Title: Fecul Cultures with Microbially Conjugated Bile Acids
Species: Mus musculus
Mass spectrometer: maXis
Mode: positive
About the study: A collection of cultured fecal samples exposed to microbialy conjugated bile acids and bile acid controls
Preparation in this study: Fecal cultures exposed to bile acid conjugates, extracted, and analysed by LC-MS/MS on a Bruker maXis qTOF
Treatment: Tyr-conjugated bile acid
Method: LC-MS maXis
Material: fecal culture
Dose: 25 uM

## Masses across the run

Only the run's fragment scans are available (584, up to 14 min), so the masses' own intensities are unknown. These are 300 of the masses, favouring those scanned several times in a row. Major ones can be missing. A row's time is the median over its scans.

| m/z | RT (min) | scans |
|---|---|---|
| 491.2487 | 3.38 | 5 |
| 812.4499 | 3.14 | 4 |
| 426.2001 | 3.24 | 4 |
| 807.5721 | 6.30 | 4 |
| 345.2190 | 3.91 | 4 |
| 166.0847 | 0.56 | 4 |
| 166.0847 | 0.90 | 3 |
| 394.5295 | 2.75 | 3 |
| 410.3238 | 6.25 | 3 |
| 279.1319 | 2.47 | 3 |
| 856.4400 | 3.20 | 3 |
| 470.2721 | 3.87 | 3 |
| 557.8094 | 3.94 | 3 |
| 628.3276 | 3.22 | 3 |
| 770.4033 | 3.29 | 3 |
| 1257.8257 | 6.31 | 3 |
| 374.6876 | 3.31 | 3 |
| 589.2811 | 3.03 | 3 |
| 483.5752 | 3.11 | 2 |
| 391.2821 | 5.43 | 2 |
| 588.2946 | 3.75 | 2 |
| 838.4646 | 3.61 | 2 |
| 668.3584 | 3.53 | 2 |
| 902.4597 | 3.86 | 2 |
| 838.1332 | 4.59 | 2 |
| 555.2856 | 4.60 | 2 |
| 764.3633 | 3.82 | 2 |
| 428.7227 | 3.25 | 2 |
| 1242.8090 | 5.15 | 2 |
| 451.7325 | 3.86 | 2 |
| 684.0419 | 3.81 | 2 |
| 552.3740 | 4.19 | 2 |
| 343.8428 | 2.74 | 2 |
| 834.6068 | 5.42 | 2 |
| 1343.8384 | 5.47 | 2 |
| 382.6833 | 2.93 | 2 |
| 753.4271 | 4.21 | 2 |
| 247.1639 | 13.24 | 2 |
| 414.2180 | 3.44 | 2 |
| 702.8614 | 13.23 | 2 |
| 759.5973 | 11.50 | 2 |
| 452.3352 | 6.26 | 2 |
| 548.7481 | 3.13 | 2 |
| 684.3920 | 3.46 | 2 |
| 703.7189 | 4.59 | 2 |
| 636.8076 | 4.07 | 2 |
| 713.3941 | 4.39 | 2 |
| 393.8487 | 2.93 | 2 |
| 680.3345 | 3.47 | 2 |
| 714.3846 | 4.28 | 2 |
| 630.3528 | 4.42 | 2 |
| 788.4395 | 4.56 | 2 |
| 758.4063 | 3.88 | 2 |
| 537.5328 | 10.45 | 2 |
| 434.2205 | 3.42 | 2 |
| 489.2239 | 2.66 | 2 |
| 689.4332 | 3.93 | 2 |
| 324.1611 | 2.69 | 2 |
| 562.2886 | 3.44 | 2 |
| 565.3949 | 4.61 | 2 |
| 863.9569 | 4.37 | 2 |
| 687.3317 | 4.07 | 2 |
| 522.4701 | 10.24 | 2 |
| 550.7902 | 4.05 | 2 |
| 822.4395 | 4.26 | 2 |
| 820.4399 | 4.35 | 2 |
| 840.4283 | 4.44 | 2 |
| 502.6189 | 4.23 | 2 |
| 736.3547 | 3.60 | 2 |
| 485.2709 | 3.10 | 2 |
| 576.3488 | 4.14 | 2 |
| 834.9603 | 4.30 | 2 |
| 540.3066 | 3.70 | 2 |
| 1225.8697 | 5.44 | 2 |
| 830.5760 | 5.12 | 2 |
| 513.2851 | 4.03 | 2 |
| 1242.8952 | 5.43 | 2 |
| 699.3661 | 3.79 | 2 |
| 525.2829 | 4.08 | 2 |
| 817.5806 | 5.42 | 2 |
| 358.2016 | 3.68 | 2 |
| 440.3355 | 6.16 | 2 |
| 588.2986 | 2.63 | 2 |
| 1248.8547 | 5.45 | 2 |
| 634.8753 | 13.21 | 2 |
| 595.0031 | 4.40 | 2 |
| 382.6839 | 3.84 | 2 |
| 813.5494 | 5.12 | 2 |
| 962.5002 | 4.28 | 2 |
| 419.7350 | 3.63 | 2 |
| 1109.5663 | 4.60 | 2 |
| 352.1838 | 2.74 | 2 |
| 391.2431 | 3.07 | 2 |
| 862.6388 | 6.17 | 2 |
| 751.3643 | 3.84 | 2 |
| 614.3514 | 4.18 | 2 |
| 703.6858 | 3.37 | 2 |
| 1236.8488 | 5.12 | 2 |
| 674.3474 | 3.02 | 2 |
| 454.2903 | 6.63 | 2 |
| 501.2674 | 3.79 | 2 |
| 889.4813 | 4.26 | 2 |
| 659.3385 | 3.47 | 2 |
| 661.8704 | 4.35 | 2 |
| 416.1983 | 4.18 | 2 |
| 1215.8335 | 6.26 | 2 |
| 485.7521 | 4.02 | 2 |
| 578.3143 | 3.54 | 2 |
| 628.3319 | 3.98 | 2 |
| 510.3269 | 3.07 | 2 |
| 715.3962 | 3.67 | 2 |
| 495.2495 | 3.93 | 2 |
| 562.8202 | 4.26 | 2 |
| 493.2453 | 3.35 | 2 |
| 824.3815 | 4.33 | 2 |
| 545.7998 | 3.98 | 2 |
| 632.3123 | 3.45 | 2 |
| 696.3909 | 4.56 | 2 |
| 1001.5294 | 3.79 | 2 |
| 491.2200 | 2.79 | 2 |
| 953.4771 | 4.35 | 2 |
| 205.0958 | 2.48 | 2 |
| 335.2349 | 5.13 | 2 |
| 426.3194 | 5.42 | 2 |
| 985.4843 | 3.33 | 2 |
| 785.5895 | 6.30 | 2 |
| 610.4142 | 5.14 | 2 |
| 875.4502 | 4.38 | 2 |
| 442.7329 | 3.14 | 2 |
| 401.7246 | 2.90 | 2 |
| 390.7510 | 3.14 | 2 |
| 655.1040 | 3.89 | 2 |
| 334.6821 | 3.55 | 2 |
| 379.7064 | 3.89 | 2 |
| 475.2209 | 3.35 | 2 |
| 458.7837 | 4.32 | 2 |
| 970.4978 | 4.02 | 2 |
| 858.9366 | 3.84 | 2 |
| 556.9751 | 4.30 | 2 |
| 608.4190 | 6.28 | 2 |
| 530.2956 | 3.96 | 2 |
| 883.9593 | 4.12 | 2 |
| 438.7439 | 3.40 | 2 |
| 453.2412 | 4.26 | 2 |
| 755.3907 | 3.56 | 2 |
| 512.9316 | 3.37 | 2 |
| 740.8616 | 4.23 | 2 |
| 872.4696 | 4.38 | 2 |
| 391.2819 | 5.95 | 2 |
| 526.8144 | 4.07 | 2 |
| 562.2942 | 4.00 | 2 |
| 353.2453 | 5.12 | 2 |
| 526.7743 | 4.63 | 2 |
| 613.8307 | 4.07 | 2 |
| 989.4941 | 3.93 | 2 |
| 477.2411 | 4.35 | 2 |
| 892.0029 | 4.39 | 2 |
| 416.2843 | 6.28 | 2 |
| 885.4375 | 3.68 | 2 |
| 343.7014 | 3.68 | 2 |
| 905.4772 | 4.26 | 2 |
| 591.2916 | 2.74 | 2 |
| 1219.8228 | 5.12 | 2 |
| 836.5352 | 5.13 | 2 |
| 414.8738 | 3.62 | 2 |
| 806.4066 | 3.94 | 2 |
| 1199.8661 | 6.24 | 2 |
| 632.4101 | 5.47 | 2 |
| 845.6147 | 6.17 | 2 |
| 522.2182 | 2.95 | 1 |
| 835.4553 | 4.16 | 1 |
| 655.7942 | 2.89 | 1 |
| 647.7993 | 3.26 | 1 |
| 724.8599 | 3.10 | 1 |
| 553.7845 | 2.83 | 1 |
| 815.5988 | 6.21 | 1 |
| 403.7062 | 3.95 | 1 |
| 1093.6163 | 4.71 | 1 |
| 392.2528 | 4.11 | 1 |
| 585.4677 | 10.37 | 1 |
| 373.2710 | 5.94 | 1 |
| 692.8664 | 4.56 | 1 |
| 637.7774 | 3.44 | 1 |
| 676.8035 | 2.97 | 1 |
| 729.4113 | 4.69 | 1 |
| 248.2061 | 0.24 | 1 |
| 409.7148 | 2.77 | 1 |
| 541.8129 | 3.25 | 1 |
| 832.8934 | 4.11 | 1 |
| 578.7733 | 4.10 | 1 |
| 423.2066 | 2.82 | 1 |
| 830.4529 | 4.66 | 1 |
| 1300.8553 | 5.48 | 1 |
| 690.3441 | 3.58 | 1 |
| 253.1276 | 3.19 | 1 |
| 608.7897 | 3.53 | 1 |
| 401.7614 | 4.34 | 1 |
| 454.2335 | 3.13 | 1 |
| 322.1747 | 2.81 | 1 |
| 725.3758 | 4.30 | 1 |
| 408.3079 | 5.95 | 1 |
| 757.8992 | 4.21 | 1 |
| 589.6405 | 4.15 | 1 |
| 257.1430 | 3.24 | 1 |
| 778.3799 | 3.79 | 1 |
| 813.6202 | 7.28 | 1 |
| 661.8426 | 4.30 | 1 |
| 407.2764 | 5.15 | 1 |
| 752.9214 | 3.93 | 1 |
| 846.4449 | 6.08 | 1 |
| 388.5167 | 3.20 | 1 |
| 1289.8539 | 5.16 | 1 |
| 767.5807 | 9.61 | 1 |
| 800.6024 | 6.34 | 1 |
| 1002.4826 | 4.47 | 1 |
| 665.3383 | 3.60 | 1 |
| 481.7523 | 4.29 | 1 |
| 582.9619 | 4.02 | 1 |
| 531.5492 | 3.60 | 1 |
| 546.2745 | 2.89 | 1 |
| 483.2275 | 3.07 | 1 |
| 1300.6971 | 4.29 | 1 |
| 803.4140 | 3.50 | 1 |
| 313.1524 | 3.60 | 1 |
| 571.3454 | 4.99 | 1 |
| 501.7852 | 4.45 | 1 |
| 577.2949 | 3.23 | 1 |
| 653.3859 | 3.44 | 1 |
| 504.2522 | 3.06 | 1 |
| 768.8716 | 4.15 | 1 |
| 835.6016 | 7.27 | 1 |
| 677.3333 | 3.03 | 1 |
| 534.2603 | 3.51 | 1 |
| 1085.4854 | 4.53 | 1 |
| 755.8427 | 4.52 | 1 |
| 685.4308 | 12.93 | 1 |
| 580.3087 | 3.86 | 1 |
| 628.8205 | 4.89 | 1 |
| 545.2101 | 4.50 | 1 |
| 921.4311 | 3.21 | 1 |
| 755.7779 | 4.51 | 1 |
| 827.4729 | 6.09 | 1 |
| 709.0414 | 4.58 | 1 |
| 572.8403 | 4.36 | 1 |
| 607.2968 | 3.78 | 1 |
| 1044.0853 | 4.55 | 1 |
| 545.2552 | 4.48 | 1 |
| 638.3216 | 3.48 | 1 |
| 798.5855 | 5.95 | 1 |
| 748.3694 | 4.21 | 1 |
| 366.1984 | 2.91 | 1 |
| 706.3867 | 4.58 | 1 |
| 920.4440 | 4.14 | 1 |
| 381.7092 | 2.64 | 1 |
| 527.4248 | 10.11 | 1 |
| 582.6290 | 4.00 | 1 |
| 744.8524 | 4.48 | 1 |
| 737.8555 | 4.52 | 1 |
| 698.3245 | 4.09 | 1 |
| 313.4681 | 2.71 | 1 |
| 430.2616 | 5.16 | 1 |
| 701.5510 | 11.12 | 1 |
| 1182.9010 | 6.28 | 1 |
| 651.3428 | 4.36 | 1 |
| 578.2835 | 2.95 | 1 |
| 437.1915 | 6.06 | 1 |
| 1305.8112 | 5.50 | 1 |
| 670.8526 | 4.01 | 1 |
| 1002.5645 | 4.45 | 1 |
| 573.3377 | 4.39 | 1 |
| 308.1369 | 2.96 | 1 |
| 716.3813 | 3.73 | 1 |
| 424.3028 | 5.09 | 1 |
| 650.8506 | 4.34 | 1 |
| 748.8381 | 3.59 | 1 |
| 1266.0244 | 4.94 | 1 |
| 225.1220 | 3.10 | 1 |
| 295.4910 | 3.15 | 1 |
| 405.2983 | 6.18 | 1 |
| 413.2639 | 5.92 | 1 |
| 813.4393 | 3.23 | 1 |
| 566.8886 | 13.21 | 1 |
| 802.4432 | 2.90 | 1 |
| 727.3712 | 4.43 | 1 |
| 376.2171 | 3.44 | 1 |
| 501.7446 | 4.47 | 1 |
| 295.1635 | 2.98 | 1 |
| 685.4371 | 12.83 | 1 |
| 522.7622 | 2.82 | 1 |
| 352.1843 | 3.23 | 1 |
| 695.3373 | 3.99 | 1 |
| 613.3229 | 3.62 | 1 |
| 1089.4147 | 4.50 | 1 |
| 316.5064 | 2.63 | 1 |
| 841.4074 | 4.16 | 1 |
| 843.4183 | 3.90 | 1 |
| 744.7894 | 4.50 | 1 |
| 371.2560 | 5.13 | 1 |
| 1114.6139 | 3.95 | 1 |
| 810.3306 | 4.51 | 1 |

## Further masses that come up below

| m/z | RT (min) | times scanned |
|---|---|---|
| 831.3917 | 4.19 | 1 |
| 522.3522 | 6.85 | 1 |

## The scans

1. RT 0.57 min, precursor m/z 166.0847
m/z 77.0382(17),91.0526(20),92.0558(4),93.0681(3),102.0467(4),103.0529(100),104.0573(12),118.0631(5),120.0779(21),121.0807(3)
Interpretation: [M+H]+ of C9H11NO2. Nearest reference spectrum Phenylalanine, NC(Cc1ccccc1)C(=O)O; the fit is partial, so an isomer is as likely.
Assigned peaks: 118.0631 C8H8N+; 103.0529 C8H7+; 93.0681 C7H9+; 91.0526 C7H7+; 77.0382 C6H5+

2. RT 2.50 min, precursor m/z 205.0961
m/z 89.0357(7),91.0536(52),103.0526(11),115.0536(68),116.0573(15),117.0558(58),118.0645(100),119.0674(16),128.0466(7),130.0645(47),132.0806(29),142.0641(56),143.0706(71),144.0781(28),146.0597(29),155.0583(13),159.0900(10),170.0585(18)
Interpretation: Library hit: Tryptophan; C11H12N2O2; [M+H]+; NC(Cc1c[nH]c2ccccc12)C(=O)O. (Organoheterocyclic compounds > Indoles and derivatives).
Assigned peaks: 170.0585 C11H8NO+; 159.0900 C10H11N2+ tryptophan immonium; 155.0583 C10H7N2+; 146.0597 C9H8NO+; 144.0781 C10H10N+; 142.0641 C10H8N+; 132.0806 C9H10N+ from *Cc1c[nH]c2ccccc12; 130.0645 C9H8N+ indolylmethyl (quinolinium); 118.0645 C8H8N+ from *c1c[nH]c2ccccc12; 115.0536 C9H7+; 103.0526 C8H7+; 91.0536 C7H7+

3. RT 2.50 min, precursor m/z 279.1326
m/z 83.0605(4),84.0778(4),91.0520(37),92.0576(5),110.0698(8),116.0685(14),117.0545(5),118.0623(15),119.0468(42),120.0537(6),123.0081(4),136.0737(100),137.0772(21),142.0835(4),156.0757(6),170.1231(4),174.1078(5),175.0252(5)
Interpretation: [M+H]+ of C14H18N2O4: tyrosyl-proline, NC(Cc1ccc(O)cc1)C(=O)N1CCCC1C(=O)O, or an isomer much like it. Estimated probability 0.91.
Assigned peaks: 142.0835 C7H12NO2+; 136.0737 C8H10NO+; 119.0468 C8H7O+; 117.0545 C5H9O3+; 116.0685 C5H10NO2+; 91.0520 C7H7+; 83.0605 C4H7N2+

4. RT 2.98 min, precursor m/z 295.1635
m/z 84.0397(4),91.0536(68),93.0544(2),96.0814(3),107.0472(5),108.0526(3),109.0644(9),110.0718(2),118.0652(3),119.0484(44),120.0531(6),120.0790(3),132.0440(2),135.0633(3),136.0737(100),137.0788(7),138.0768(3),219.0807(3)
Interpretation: [M+H]+ of C15H22N2O4: H-Tyr-Leu-OH, CC(C)CC(NC(=O)C(N)Cc1ccc(O)cc1)C(=O)O, or an isomer much like it. Estimated probability 0.91. Likely class: Carboxylic acids and derivatives.
Assigned peaks: 136.0737 C8H10NO+; 119.0484 C8H7O+; 109.0644 C7H9O+; 107.0472 C7H7O+; 91.0536 C7H7+
Ranked candidates for C15H22N2O4 [M+H]+: H-Tyr-Leu-OH, CC(C)CC(NC(=O)C(N)Cc1ccc(O)cc1)C(=O)O, p=0.39; H-Tyr-Ile-OH, CCC(C)C(NC(=O)C(N)Cc1ccc(O)cc1)C(=O)O, p=0.09; something else, p=0.52

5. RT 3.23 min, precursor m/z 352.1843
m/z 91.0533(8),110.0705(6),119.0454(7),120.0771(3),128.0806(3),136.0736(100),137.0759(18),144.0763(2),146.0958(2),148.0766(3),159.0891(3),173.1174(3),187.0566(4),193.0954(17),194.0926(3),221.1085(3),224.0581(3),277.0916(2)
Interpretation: Tentatively Tyr-Leu-Gly, CC(C)CC(NC(=O)C(N)Cc1ccc(O)cc1)C(=O)NCC(=O)O or a related isomer (C17H25N3O5, [M+H]+). Estimated probability 0.52.
Assigned peaks: 193.0954 C10H13N2O2+; 136.0736 C8H10NO+; 119.0454 C3H7N2O3+; 110.0705 C5H8N3+; 91.0533 C7H7+
Ranked candidates for C17H25N3O5 [M+H]+: Tyr-Leu-Gly, CC(C)CC(NC(=O)C(N)Cc1ccc(O)cc1)C(=O)NCC(=O)O, p=0.17; Tyr-Ile-Gly, CCC(C)C(NC(=O)C(N)Cc1ccc(O)cc1)C(=O)NCC(=O)O, p=0.05; something else, p=0.78

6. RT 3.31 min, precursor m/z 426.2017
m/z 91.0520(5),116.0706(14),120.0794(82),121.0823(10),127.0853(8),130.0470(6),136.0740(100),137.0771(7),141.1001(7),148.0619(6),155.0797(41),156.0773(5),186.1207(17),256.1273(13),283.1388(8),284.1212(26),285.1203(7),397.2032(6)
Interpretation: Tentatively Phe-Tyr-Pro, NC(Cc1ccccc1)C(=O)NC(Cc1ccc(O)cc1)C(=O)N1CCCC1C(=O)O or a related isomer (C23H27N3O5, [M+H]+). Estimated probability 0.61. Likely class: Carboxylic acids and derivatives.
Assigned peaks: 285.1203 C16H17N2O3+; 284.1212 C12H18N3O5+; 256.1273 C11H18N3O4+; 186.1207 C8H16N3O2+; 155.0797 C7H11N2O2+; 141.1001 C7H13N2O+; 136.0740 C8H10NO+; 127.0853 C6H11N2O+; 120.0794 C8H10N+; 116.0706 C5H10NO2+; 91.0520 C7H7+

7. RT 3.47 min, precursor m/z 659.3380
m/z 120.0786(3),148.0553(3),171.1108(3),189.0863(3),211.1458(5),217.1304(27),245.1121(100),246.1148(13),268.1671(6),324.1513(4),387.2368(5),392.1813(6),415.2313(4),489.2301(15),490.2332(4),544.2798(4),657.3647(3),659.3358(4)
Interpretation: [M+H]+ of C32H46N6O9; probably CC(NC(=O)C(N)C(C)C)C(=O)N1CCCC1C(=O)NC(Cc1ccccc1)C(=O)N1CCCC1C(=O)NC(CCC(=O)O)C(=O)O or a near isomer. Estimated probability 0.77. Likely class: Carboxylic acids and derivatives.
Assigned peaks: 659.3358 precursor; 268.1671 C18H22NO+; 211.1458 C16H19+

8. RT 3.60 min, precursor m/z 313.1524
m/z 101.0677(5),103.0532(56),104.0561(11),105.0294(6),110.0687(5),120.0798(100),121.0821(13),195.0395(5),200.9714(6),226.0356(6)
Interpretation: [M+H]+ of C18H20N2O3: Phe-Phe, NC(Cc1ccccc1)C(=O)NC(Cc1ccccc1)C(=O)O, or an isomer much like it. Estimated probability 0.92. Likely class: Carboxylic acids and derivatives.
Assigned peaks: 120.0798 C8H10N+; 105.0294 C2H5N2O3+; 103.0532 C8H7+

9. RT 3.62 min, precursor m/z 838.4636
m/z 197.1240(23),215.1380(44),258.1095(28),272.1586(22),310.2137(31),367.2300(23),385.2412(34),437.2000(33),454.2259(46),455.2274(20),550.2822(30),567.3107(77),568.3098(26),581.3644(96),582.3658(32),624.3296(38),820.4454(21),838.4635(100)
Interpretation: Tentatively CC(C)CC(NC(=O)C(NC(=O)C1CCCN1C(=O)C(CCC(=O)O)NC(=O)C(N)CCC(N)=O)C(C)C)C(=O)NCC(=O)N1CCCC1C(=O)NC(C(=O)O)C(C)C or a related isomer (C38H63N9O12, [M+H]+). Estimated probability 0.51.
Assigned peaks: 838.4635 precursor; 820.4454 C38H62N9O11+; 310.2137 C21H28NO+; 215.1380 C10H19N2O3+
Ranked candidates for C38H63N9O12 [M+H]+: CC(C)CC(NC(=O)C(NC(=O)C1CCCN1C(=O)C(CCC(=O)O)NC(=O)C(N)CCC(N)=O)C(C)C)C(=O)NCC(=O)N1CCCC1C(=O)NC(C(=O)O)C(C)C, p=0.30; something else, p=0.70

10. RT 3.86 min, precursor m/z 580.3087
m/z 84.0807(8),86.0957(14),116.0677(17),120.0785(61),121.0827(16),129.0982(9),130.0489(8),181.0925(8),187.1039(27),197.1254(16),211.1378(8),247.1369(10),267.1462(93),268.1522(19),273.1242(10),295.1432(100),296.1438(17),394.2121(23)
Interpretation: [M+H]+ of C31H41N5O6; probably CC(NC(=O)C(NC(=O)C(Cc1ccccc1)NC(=O)C(N)Cc1ccccc1)C(C)C)C(=O)N1CCCC1C(=O)O or a near isomer. Estimated probability 0.74. Likely class: Polypeptides.
Assigned peaks: 273.1242 C20H17O+; 267.1462 C17H19N2O+; 247.1369 C9H19N4O4+; 211.1378 C6H19N4O4+; 181.0925 C4H13N4O4+; 130.0489 C5H8NO3+; 120.0785 C8H10N+; 86.0957 C5H12N+; 84.0807 C5H10N+

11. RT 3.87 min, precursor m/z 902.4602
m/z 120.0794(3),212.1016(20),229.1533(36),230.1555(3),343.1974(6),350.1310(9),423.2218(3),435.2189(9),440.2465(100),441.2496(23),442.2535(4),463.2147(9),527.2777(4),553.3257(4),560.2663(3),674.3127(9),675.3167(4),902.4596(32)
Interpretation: Tentatively CCC(C)C(NC(=O)C1CCCN1C(=O)C(CC(N)=O)NC(=O)C1CCCN1C(=O)C(NC(=O)C(CC(=O)O)NC(=O)C(CO)NC(=O)C(N)Cc1ccccc1)C(C)CC)C(=O)O or a related isomer (C42H63N9O13, [M+H]+). Estimated probability 0.51. Likely class: Peptidomimetics.
Assigned peaks: 902.4596 precursor; 229.1533 C11H21N2O3+; 212.1016 C9H14N3O3+
Ranked candidates for C42H63N9O13 [M+H]+: CCC(C)C(NC(=O)C1CCCN1C(=O)C(CC(N)=O)NC(=O)C1CCCN1C(=O)C(NC(=O)C(CC(=O)O)NC(=O)C(CO)NC(=O)C(N)Cc1ccccc1)C(C)CC)C(=O)O, p=0.28; something else, p=0.72

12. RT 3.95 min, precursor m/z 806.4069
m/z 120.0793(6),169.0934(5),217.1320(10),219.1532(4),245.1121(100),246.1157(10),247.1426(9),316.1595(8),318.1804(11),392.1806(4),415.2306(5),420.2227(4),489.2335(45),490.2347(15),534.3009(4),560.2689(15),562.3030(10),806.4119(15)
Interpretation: Tentatively CC(NC(=O)C(NC(=O)C(N)Cc1ccccc1)C(C)C)C(=O)N1CCCC1C(=O)NC(Cc1ccccc1)C(=O)N1CCCC1C(=O)NC(CCC(=O)O)C(=O)O or a related isomer (C41H55N7O10, [M+H]+). Estimated probability 0.59. Likely class: Carboxylic acids and derivatives.
Assigned peaks: 247.1426 C14H19N2O2+; 219.1532 C7H19N6O2+; 217.1320 C13H17N2O+; 120.0793 C8H10N+

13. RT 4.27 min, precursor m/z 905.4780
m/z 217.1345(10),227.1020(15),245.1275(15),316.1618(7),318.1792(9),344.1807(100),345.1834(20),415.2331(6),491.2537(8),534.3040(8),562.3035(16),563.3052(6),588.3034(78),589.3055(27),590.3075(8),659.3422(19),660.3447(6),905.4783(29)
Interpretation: Tentatively CC(NC(=O)C(NC(=O)C(N)Cc1ccccc1)C(C)C)C(=O)N1CCCC1C(=O)NC(Cc1ccccc1)C(=O)N1CCCC1C(=O)NC(CCC(=O)O)C(=O)NC(C(=O)O)C(C)C or a related isomer (C46H64N8O11, [M+H]+). Estimated probability 0.65. Likely class: Carboxylic acids and derivatives.
Assigned peaks: 905.4783 precursor; 318.1792 C17H24N3O3+; 316.1618 C17H22N3O3+

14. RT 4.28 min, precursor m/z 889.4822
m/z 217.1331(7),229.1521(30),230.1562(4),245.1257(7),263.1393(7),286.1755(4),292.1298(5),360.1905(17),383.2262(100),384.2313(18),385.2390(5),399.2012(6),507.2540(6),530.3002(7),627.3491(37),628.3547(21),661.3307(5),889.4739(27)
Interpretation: Tentatively CCC(C)C(NC(=O)C1CCCN1C(=O)CNC(=O)C1CCCN1C(=O)C(Cc1ccccc1)NC(=O)C1CCCN1C(=O)C(Cc1ccc(O)cc1)NC(=O)C(N)C(C)C)C(=O)O or a related isomer (C46H64N8O10, [M+H]+). Estimated probability 0.51. Likely class: Carboxylic acids and derivatives.
Assigned peaks: 889.4739 precursor; 217.1331 C13H17N2O+
Ranked candidates for C46H64N8O10 [M+H]+: CCC(C)C(NC(=O)C1CCCN1C(=O)CNC(=O)C1CCCN1C(=O)C(Cc1ccccc1)NC(=O)C1CCCN1C(=O)C(Cc1ccc(O)cc1)NC(=O)C(N)C(C)C)C(=O)O, p=0.38; something else, p=0.62

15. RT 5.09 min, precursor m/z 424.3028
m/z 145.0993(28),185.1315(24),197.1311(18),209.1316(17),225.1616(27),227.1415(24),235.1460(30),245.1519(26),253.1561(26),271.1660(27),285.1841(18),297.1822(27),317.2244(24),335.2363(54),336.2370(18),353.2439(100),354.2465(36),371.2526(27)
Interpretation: [M+NH4]+ of C24H38O5; best candidate, uncertain: 7-Ketodeoxycholic acid, CC(CCC(=O)O)C1CCC2C3C(=O)CC4CC(O)CCC4(C)C3CC(O)C12C. Estimated probability 0.64. Likely class: Steroids and steroid derivatives.
Assigned peaks: 371.2526 C24H35O3+; 353.2439 C24H33O2+; 335.2363 C24H31O+; 227.1415 C16H19O+; 225.1616 C17H21+; 209.1316 C16H17+; 197.1311 C15H17+; 185.1315 C14H17+; 145.0993 C11H13+
Ranked candidates for C24H38O5 [M+NH4]+: 7-Ketodeoxycholic acid, CC(CCC(=O)O)C1CCC2C3C(=O)CC4CC(O)CCC4(C)C3CC(O)C12C, p=0.64; something else, p=0.36

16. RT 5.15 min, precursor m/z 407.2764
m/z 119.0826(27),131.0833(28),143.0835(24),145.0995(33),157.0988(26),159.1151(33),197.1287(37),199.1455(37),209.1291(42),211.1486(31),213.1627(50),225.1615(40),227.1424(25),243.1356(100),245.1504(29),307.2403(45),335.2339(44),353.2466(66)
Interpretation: Appears at about the same time as scan 15, and together they fit one molecule, C24H38O5, as [M+NH4]+ there and [M+H]+ here. From this scan alone: Tentative: 3-alpha-7-beta-12-keto (C24H38O5, [M+H]+), CC(CCC(=O)O)C1CCC2C3C(O)CC4CC(O)CCC4(C)C3CC(=O)C12C, or a close isomer. (Steroids and steroid derivatives).
Assigned peaks: 353.2466 C24H33O2+; 335.2339 C24H31O+; 307.2403 C23H31+; 245.1504 C16H21O2+; 213.1627 C16H21+; 209.1291 C16H17+; 199.1455 C15H19+; 159.1151 C12H15+; 157.0988 C12H13+; 145.0995 C11H13+; 143.0835 C11H11+; 131.0833 C10H11+

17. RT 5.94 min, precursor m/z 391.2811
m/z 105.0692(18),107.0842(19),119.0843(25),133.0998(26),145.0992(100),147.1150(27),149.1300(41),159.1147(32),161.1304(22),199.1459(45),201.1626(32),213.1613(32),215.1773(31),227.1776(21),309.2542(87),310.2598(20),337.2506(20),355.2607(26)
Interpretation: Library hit: 12-Ketolithocholic acid; C24H38O4; [M+H]+; CC(CCC(=O)O)C1CCC2C3CCC4CC(O)CCC4(C)C3CC(=O)C12C.
Assigned peaks: 355.2607 C24H35O2+; 337.2506 C24H33O+; 309.2542 C23H33+; 227.1776 C17H23+; 215.1773 C16H23+; 213.1613 C16H21+; 201.1626 C15H21+; 199.1459 C15H19+; 161.1304 C12H17+; 159.1147 C12H15+; 149.1300 C11H17+; 147.1150 C11H15+; 145.0992 C11H13+; 133.0998 C10H13+; 119.0843 C9H11+; 107.0842 C8H11+; 105.0692 C8H9+

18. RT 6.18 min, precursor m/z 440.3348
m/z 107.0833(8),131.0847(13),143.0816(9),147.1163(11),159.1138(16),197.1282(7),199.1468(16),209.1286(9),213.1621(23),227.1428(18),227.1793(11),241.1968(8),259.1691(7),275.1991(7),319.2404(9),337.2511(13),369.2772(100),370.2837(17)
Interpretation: [M+NH4]+ of C25H42O5; probably Cholic Acid, Methyl Ester, COC(=O)CCC(C)C1CCC2C3C(O)CC4CC(O)CCC4(C)C3CC(O)C12C or a near isomer. Estimated probability 0.84. Likely class: Steroids and steroid derivatives.
Assigned peaks: 369.2772 C25H37O2+; 337.2511 C24H33O+; 227.1793 C17H23+; 227.1428 C16H19O+; 213.1621 C16H21+; 209.1286 C16H17+; 199.1468 C15H19+; 147.1163 C11H15+; 131.0847 C10H11+; 107.0833 C8H11+
Ranked candidates for C25H42O5 [M+NH4]+: Cholic Acid, Methyl Ester, COC(=O)CCC(C)C1CCC2C3C(O)CC4CC(O)CCC4(C)C3CC(O)C12C, p=0.09; COC(=O)CCC(C)C1CC(O)C2C3C(O)CC4CC(O)CCC4(C)C3CCC12C, p=0.06; something else, p=0.85

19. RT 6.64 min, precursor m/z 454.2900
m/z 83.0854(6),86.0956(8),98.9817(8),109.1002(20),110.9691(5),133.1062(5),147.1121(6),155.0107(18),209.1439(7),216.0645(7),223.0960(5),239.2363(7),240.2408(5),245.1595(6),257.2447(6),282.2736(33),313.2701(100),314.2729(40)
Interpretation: [M+H]+ of LPE 16:0, C21H44NO7P (rule-based lipid annotation).
Assigned peaks: 313.2701 C19H37O3+; 257.2447 C16H33O2+; 239.2363 C16H31O+; 223.0960 C12H15O4+; 109.1002 C8H13+; 83.0854 C6H11+

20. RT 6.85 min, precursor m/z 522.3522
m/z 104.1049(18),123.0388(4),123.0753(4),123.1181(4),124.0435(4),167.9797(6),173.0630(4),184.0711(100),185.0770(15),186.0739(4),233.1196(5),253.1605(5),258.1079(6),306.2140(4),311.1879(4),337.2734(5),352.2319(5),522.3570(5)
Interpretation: Level 3: LPC 18:1 | C26H52NO7P | [M+H]+. The chain is known only by its carbons and double bonds.
Assigned peaks: 306.2140 C15H33NO3P+; 184.0711 C5H15NO4P+; 104.1049 C5H14NO+

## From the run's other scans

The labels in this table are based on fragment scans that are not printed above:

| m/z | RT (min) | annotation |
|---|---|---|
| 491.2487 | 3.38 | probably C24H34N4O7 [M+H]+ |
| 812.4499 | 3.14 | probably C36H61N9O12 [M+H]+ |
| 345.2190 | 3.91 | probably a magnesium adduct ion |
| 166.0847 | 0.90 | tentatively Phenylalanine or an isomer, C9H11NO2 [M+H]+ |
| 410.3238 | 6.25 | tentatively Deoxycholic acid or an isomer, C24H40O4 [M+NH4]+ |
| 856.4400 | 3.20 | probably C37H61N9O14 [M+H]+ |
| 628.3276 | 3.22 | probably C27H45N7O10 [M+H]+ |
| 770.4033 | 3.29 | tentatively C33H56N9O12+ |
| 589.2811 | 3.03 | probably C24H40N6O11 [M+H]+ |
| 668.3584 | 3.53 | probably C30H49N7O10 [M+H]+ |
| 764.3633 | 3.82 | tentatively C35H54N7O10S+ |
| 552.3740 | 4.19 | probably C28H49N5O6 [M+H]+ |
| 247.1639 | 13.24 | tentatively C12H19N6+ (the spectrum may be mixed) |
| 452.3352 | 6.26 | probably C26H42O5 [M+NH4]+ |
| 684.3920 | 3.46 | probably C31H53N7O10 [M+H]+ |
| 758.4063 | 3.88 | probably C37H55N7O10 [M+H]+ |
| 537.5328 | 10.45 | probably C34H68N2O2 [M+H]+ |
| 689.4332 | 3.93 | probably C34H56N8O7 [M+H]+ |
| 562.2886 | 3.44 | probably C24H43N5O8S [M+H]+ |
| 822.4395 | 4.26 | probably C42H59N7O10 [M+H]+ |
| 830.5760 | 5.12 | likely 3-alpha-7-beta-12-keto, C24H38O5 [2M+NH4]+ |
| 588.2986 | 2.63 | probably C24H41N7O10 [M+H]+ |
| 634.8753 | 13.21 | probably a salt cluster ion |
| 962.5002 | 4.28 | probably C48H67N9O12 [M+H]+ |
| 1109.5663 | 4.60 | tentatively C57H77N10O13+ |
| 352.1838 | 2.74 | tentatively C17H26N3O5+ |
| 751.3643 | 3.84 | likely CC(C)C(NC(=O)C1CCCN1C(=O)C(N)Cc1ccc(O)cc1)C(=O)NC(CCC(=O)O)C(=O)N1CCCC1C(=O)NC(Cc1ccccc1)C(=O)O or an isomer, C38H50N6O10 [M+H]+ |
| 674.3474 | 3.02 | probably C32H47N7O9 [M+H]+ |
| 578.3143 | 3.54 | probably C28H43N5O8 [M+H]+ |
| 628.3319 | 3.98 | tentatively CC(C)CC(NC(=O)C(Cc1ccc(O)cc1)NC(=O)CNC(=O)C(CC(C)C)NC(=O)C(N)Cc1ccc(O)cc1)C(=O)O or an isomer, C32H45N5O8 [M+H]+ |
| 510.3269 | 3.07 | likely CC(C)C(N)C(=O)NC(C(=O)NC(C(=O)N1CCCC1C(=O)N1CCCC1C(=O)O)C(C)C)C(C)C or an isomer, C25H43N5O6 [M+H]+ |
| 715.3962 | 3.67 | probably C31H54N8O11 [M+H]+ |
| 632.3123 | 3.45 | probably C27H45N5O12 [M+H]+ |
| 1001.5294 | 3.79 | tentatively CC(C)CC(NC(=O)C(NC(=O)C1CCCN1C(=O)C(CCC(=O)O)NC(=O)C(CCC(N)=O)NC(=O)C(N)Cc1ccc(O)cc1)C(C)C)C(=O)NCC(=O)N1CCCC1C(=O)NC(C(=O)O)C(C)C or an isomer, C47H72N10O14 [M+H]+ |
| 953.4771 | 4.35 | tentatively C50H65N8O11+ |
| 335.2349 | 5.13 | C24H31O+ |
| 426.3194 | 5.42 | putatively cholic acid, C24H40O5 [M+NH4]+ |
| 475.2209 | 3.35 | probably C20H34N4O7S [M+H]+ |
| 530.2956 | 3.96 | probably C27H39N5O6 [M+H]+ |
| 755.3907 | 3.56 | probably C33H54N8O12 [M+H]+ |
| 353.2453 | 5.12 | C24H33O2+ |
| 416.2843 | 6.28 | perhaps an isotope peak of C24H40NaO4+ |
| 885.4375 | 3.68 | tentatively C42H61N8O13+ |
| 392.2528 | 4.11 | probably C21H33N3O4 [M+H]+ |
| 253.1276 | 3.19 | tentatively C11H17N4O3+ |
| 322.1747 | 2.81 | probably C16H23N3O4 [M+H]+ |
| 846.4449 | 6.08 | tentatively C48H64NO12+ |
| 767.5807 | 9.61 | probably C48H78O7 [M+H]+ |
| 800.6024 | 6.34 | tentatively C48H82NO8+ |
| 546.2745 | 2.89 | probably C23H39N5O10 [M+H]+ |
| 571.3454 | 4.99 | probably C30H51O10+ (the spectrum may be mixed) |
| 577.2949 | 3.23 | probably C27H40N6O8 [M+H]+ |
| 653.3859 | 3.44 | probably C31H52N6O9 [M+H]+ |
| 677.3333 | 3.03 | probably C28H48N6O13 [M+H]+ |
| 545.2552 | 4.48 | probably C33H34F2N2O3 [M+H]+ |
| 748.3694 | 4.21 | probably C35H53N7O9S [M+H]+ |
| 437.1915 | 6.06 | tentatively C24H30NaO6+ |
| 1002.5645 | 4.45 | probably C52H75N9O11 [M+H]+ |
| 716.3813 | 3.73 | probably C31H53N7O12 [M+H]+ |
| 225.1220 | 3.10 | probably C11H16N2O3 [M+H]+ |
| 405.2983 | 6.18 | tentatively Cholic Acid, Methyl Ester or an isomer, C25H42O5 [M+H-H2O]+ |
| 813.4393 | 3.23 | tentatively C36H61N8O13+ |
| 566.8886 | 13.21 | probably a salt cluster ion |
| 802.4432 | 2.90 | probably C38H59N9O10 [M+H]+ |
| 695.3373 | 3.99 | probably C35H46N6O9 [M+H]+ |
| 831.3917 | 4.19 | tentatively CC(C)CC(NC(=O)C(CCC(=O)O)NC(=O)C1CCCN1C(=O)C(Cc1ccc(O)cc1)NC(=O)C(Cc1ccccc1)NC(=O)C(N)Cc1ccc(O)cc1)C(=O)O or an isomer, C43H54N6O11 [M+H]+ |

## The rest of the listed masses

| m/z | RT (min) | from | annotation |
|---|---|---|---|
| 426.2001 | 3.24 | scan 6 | tentatively Phe-Tyr-Pro or an isomer, C23H27N3O5 [M+H]+ |
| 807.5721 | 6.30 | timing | probably [2M+Na]+ of the molecule that gives 410.3238 (tentatively Deoxycholic acid or an isomer) |
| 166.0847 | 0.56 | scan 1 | tentatively Phenylalanine or an isomer, C9H11NO2 [M+H]+ |
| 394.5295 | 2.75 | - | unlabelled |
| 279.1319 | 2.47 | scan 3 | tyrosyl-proline or an isomer, C14H18N2O4 [M+H]+ |
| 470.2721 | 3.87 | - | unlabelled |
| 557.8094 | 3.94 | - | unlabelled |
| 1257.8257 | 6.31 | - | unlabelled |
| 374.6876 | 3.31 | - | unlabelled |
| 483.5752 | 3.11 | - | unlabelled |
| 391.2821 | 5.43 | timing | probably [M+H-H2O]+ of the molecule that gives 426.3194 (putatively cholic acid) |
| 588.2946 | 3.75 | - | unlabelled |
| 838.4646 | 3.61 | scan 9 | tentatively CC(C)CC(NC(=O)C(NC(=O)C1CCCN1C(=O)C(CCC(=O)O)NC(=O)C(N)CCC(N)=O)C(C)C)C(=O)NCC(=O)N1CCCC1C(=O)NC(C(=O)O)C(C)C or an isomer, C38H63N9O12 [M+H]+ |
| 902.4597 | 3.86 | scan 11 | tentatively CCC(C)C(NC(=O)C1CCCN1C(=O)C(CC(N)=O)NC(=O)C1CCCN1C(=O)C(NC(=O)C(CC(=O)O)NC(=O)C(CO)NC(=O)C(N)Cc1ccccc1)C(C)CC)C(=O)O or an isomer, C42H63N9O13 [M+H]+ |
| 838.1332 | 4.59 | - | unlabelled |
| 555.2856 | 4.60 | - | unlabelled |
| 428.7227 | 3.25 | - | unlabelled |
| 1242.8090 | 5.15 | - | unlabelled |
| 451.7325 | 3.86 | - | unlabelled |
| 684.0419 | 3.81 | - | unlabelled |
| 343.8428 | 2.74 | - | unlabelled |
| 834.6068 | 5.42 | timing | probably [2M+NH4]+ of the molecule that gives 426.3194 (putatively cholic acid) |
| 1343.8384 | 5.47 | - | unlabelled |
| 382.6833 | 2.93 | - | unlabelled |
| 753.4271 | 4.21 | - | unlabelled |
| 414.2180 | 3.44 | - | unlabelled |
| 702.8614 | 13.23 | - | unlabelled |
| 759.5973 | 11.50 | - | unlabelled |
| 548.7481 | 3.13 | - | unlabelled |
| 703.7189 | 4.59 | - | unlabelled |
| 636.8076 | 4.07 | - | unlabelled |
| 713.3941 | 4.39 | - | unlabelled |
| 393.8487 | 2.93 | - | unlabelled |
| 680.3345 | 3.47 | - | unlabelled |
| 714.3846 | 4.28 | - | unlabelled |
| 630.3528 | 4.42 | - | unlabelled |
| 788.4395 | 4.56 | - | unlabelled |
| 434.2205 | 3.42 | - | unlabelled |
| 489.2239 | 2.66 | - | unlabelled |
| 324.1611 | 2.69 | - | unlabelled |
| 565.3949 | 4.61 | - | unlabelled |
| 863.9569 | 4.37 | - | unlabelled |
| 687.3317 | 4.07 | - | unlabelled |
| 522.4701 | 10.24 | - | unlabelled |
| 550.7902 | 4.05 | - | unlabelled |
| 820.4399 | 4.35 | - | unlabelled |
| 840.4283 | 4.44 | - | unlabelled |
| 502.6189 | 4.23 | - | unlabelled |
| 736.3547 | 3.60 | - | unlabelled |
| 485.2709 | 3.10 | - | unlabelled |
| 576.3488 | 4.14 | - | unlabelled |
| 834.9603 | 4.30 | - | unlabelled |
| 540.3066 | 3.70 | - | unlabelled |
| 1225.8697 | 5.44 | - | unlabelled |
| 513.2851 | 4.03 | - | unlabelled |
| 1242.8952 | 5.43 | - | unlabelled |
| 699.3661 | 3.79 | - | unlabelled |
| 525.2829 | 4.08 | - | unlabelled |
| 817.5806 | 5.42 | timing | probably [2M+H]+ of the molecule that gives 426.3194 (putatively cholic acid) |
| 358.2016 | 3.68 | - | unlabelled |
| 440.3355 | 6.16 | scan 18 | likely Cholic Acid, Methyl Ester or an isomer, C25H42O5 [M+NH4]+ |
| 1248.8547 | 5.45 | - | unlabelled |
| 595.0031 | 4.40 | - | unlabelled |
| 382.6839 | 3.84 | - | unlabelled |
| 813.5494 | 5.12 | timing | probably [2M+H]+ of the molecule that gives 830.5760 (likely 3-alpha-7-beta-12-keto) |
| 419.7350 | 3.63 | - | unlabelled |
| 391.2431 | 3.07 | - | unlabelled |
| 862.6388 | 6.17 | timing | probably [2M+NH4]+ of the molecule that gives 440.3355 (likely Cholic Acid, Methyl Ester or an isomer) |
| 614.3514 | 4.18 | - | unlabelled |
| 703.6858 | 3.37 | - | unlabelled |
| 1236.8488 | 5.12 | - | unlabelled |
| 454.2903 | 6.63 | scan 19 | LPE 16:0, C21H44NO7P [M+H]+ |
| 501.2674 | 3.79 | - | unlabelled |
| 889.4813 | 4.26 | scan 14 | tentatively CCC(C)C(NC(=O)C1CCCN1C(=O)CNC(=O)C1CCCN1C(=O)C(Cc1ccccc1)NC(=O)C1CCCN1C(=O)C(Cc1ccc(O)cc1)NC(=O)C(N)C(C)C)C(=O)O or an isomer, C46H64N8O10 [M+H]+ |
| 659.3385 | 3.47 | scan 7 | likely CC(NC(=O)C(N)C(C)C)C(=O)N1CCCC1C(=O)NC(Cc1ccccc1)C(=O)N1CCCC1C(=O)NC(CCC(=O)O)C(=O)O or an isomer, C32H46N6O9 [M+H]+ |
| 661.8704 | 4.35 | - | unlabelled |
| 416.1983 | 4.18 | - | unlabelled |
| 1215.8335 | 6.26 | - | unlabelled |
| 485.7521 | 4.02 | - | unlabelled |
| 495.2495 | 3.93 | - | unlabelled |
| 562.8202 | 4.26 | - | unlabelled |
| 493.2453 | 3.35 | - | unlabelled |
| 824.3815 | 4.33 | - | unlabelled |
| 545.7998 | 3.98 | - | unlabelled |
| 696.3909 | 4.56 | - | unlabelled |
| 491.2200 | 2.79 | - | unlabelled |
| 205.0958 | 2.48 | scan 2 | putatively Tryptophan, C11H12N2O2 [M+H]+ |
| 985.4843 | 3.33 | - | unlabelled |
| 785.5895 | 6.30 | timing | probably [2M+H]+ of the molecule that gives 410.3238 (tentatively Deoxycholic acid or an isomer) |
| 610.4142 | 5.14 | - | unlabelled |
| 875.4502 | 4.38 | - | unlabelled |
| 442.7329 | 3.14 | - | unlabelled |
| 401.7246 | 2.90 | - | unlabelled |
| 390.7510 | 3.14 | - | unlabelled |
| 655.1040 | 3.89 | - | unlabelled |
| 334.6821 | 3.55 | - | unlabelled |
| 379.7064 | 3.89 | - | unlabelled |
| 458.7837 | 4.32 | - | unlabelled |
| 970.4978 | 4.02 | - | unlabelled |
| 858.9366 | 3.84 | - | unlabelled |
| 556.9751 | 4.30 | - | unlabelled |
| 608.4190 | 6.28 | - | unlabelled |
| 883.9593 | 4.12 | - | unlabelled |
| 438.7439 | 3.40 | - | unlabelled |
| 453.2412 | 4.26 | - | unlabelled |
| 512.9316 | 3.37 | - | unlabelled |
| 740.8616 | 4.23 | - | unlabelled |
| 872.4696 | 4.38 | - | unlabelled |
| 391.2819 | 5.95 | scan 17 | putatively 12-Ketolithocholic acid, C24H38O4 [M+H]+ |
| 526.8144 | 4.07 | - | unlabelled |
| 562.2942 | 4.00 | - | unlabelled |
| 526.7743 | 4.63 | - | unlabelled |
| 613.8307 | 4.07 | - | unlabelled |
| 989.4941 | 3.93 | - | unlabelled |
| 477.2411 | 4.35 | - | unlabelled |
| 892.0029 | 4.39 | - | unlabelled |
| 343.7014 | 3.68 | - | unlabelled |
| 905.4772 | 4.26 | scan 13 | tentatively CC(NC(=O)C(NC(=O)C(N)Cc1ccccc1)C(C)C)C(=O)N1CCCC1C(=O)NC(Cc1ccccc1)C(=O)N1CCCC1C(=O)NC(CCC(=O)O)C(=O)NC(C(=O)O)C(C)C or an isomer, C46H64N8O11 [M+H]+ |
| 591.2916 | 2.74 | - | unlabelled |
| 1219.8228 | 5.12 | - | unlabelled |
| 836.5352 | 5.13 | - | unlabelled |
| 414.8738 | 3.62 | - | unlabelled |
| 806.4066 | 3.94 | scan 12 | tentatively CC(NC(=O)C(NC(=O)C(N)Cc1ccccc1)C(C)C)C(=O)N1CCCC1C(=O)NC(Cc1ccccc1)C(=O)N1CCCC1C(=O)NC(CCC(=O)O)C(=O)O or an isomer, C41H55N7O10 [M+H]+ |
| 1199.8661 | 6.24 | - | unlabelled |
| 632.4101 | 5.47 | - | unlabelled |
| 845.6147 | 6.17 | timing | probably [2M+H]+ of the molecule that gives 440.3355 (likely Cholic Acid, Methyl Ester or an isomer) |
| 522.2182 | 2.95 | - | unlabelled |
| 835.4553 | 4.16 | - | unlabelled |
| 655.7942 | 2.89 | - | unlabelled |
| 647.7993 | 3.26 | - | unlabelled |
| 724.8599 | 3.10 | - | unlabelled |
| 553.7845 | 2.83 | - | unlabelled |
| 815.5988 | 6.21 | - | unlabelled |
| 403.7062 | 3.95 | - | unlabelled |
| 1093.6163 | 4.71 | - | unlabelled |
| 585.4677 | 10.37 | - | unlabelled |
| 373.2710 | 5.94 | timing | probably [M+H-H2O]+ of the molecule that gives 391.2819 (putatively 12-Ketolithocholic acid) |
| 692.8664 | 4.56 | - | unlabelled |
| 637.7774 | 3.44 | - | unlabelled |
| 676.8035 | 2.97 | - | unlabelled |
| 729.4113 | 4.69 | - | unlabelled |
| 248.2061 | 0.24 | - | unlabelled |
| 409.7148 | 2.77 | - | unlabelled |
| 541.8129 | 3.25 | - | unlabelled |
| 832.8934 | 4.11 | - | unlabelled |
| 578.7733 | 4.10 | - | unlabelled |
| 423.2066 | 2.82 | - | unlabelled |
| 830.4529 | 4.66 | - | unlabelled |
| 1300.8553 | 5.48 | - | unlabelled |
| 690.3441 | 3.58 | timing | probably [M+Na]+ of the molecule that gives 668.3584 (C30H49N7O10) |
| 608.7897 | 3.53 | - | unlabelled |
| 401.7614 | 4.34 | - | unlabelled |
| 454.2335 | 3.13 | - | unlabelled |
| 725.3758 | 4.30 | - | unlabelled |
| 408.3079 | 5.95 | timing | probably [M+NH4]+ of the molecule that gives 391.2819 (putatively 12-Ketolithocholic acid) |
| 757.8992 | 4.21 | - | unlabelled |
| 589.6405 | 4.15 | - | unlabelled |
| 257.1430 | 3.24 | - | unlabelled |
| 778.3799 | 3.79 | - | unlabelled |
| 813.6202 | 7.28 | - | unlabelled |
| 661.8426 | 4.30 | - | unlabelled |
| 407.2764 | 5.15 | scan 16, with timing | probably [M+H]+ of the molecule that gives 830.5760 (likely 3-alpha-7-beta-12-keto) |
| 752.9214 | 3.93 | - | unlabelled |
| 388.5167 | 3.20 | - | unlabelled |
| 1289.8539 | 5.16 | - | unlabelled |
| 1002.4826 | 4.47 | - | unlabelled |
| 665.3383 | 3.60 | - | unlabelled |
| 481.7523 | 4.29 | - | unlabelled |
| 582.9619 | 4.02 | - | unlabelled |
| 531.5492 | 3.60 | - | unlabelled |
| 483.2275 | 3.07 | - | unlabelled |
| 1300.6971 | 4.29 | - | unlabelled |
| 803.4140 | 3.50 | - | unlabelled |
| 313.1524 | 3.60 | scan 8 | Phe-Phe or an isomer, C18H20N2O3 [M+H]+ |
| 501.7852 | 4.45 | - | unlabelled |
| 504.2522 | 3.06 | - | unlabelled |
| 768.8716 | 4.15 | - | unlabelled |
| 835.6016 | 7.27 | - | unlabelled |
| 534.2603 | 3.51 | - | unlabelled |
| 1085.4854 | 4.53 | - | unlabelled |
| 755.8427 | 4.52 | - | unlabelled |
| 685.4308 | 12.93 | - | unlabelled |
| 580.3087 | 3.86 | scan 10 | likely CC(NC(=O)C(NC(=O)C(Cc1ccccc1)NC(=O)C(N)Cc1ccccc1)C(C)C)C(=O)N1CCCC1C(=O)O or an isomer, C31H41N5O6 [M+H]+ |
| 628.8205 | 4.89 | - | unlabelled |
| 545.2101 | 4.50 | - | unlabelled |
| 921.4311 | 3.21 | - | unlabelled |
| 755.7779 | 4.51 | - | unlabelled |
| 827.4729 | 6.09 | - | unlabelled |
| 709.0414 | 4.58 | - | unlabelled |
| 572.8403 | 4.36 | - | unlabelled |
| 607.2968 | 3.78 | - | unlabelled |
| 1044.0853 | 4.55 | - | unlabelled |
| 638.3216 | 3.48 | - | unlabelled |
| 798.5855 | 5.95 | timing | probably [2M+NH4]+ of the molecule that gives 391.2819 (putatively 12-Ketolithocholic acid) |
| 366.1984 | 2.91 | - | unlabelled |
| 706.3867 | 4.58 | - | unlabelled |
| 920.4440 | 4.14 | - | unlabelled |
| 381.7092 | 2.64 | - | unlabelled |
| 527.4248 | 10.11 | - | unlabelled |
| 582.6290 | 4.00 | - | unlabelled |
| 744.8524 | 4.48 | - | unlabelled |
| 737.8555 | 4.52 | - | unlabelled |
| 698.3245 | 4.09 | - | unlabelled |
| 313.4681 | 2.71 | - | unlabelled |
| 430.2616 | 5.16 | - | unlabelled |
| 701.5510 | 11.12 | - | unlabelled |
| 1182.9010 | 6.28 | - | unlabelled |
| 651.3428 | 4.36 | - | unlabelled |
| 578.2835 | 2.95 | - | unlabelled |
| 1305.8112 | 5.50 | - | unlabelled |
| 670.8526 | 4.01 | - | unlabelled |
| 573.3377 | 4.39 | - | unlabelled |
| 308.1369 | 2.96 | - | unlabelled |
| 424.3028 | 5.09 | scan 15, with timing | tentatively 7-Ketodeoxycholic acid, C24H38O5 [M+NH4]+, though it may just be [M+NH4]+ of the molecule that gives 830.5760 (likely 3-alpha-7-beta-12-keto) |
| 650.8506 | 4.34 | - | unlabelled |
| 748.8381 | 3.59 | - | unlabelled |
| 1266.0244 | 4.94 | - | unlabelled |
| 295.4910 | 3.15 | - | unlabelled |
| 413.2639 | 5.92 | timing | probably [M+Na]+ of the molecule that gives 391.2819 (putatively 12-Ketolithocholic acid) |
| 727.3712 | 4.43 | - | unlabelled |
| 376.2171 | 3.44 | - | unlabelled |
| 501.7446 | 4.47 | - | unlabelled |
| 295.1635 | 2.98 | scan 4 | H-Tyr-Leu-OH or an isomer, C15H22N2O4 [M+H]+ |
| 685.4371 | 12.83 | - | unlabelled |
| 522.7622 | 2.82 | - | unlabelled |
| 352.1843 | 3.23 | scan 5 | tentatively Tyr-Leu-Gly or an isomer, C17H25N3O5 [M+H]+ |
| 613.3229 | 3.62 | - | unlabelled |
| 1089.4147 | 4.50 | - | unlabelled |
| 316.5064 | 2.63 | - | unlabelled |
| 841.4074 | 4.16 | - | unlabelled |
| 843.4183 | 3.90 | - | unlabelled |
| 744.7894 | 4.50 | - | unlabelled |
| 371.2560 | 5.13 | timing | probably [M+H-2H2O]+ of the molecule that gives 830.5760 (likely 3-alpha-7-beta-12-keto) |
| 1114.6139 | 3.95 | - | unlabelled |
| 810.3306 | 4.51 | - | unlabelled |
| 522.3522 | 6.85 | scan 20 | LPC 18:1, C26H52NO7P [M+H]+ |

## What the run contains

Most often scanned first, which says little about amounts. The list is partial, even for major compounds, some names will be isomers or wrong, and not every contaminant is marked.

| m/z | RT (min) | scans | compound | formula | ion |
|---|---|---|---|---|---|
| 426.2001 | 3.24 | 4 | tentatively Phe-Tyr-Pro or an isomer | C23H27N3O5 | [M+H]+ |
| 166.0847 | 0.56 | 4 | tentatively Phenylalanine or an isomer | C9H11NO2 | [M+H]+ |
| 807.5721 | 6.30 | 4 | tentatively Deoxycholic acid or an isomer | C24H40O4 | probably [2M+Na]+ |
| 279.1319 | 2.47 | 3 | tyrosyl-proline or an isomer | C14H18N2O4 | [M+H]+ |
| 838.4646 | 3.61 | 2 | tentatively CC(C)CC(NC(=O)C(NC(=O)C1CCCN1C(=O)C(CCC(=O)O)NC(=O)C(N)CCC(N)=O)C(C)C)C(=O)NCC(=O)N1CCCC1C(=O)NC(C(=O)O)C(C)C or an isomer | C38H63N9O12 | [M+H]+ |
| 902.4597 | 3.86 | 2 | tentatively CCC(C)C(NC(=O)C1CCCN1C(=O)C(CC(N)=O)NC(=O)C1CCCN1C(=O)C(NC(=O)C(CC(=O)O)NC(=O)C(CO)NC(=O)C(N)Cc1ccccc1)C(C)CC)C(=O)O or an isomer | C42H63N9O13 | [M+H]+ |
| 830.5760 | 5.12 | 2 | likely 3-alpha-7-beta-12-keto | C24H38O5 | [2M+NH4]+ |
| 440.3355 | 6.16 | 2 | likely Cholic Acid, Methyl Ester or an isomer | C25H42O5 | [M+NH4]+ |
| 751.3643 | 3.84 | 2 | likely CC(C)C(NC(=O)C1CCCN1C(=O)C(N)Cc1ccc(O)cc1)C(=O)NC(CCC(=O)O)C(=O)N1CCCC1C(=O)NC(Cc1ccccc1)C(=O)O or an isomer | C38H50N6O10 | [M+H]+ |
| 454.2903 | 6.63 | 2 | LPE 16:0 | C21H44NO7P | [M+H]+ |
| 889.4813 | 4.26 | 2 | tentatively CCC(C)C(NC(=O)C1CCCN1C(=O)CNC(=O)C1CCCN1C(=O)C(Cc1ccccc1)NC(=O)C1CCCN1C(=O)C(Cc1ccc(O)cc1)NC(=O)C(N)C(C)C)C(=O)O or an isomer | C46H64N8O10 | [M+H]+ |
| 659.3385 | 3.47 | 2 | likely CC(NC(=O)C(N)C(C)C)C(=O)N1CCCC1C(=O)NC(Cc1ccccc1)C(=O)N1CCCC1C(=O)NC(CCC(=O)O)C(=O)O or an isomer | C32H46N6O9 | [M+H]+ |
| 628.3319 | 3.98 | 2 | tentatively CC(C)CC(NC(=O)C(Cc1ccc(O)cc1)NC(=O)CNC(=O)C(CC(C)C)NC(=O)C(N)Cc1ccc(O)cc1)C(=O)O or an isomer | C32H45N5O8 | [M+H]+ |
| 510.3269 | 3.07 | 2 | likely CC(C)C(N)C(=O)NC(C(=O)NC(C(=O)N1CCCC1C(=O)N1CCCC1C(=O)O)C(C)C)C(C)C or an isomer | C25H43N5O6 | [M+H]+ |
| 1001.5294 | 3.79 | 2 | tentatively CC(C)CC(NC(=O)C(NC(=O)C1CCCN1C(=O)C(CCC(=O)O)NC(=O)C(CCC(N)=O)NC(=O)C(N)Cc1ccc(O)cc1)C(C)C)C(=O)NCC(=O)N1CCCC1C(=O)NC(C(=O)O)C(C)C or an isomer | C47H72N10O14 | [M+H]+ |
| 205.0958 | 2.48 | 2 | putatively Tryptophan | C11H12N2O2 | [M+H]+ |
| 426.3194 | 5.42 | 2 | putatively cholic acid | C24H40O5 | [M+NH4]+ |
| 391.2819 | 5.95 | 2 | putatively 12-Ketolithocholic acid | C24H38O4 | [M+H]+ |
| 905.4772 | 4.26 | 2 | tentatively CC(NC(=O)C(NC(=O)C(N)Cc1ccccc1)C(C)C)C(=O)N1CCCC1C(=O)NC(Cc1ccccc1)C(=O)N1CCCC1C(=O)NC(CCC(=O)O)C(=O)NC(C(=O)O)C(C)C or an isomer | C46H64N8O11 | [M+H]+ |
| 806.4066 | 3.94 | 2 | tentatively CC(NC(=O)C(NC(=O)C(N)Cc1ccccc1)C(C)C)C(=O)N1CCCC1C(=O)NC(Cc1ccccc1)C(=O)N1CCCC1C(=O)NC(CCC(=O)O)C(=O)O or an isomer | C41H55N7O10 | [M+H]+ |
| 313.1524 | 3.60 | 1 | Phe-Phe or an isomer | C18H20N2O3 | [M+H]+ |
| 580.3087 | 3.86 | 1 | likely CC(NC(=O)C(NC(=O)C(Cc1ccccc1)NC(=O)C(N)Cc1ccccc1)C(C)C)C(=O)N1CCCC1C(=O)O or an isomer | C31H41N5O6 | [M+H]+ |
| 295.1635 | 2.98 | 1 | H-Tyr-Leu-OH or an isomer | C15H22N2O4 | [M+H]+ |
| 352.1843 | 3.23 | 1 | tentatively Tyr-Leu-Gly or an isomer | C17H25N3O5 | [M+H]+ |
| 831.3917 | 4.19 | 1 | tentatively CC(C)CC(NC(=O)C(CCC(=O)O)NC(=O)C1CCCN1C(=O)C(Cc1ccc(O)cc1)NC(=O)C(Cc1ccccc1)NC(=O)C(N)Cc1ccc(O)cc1)C(=O)O or an isomer | C43H54N6O11 | [M+H]+ |
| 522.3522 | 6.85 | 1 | LPC 18:1 | C26H52NO7P | [M+H]+ |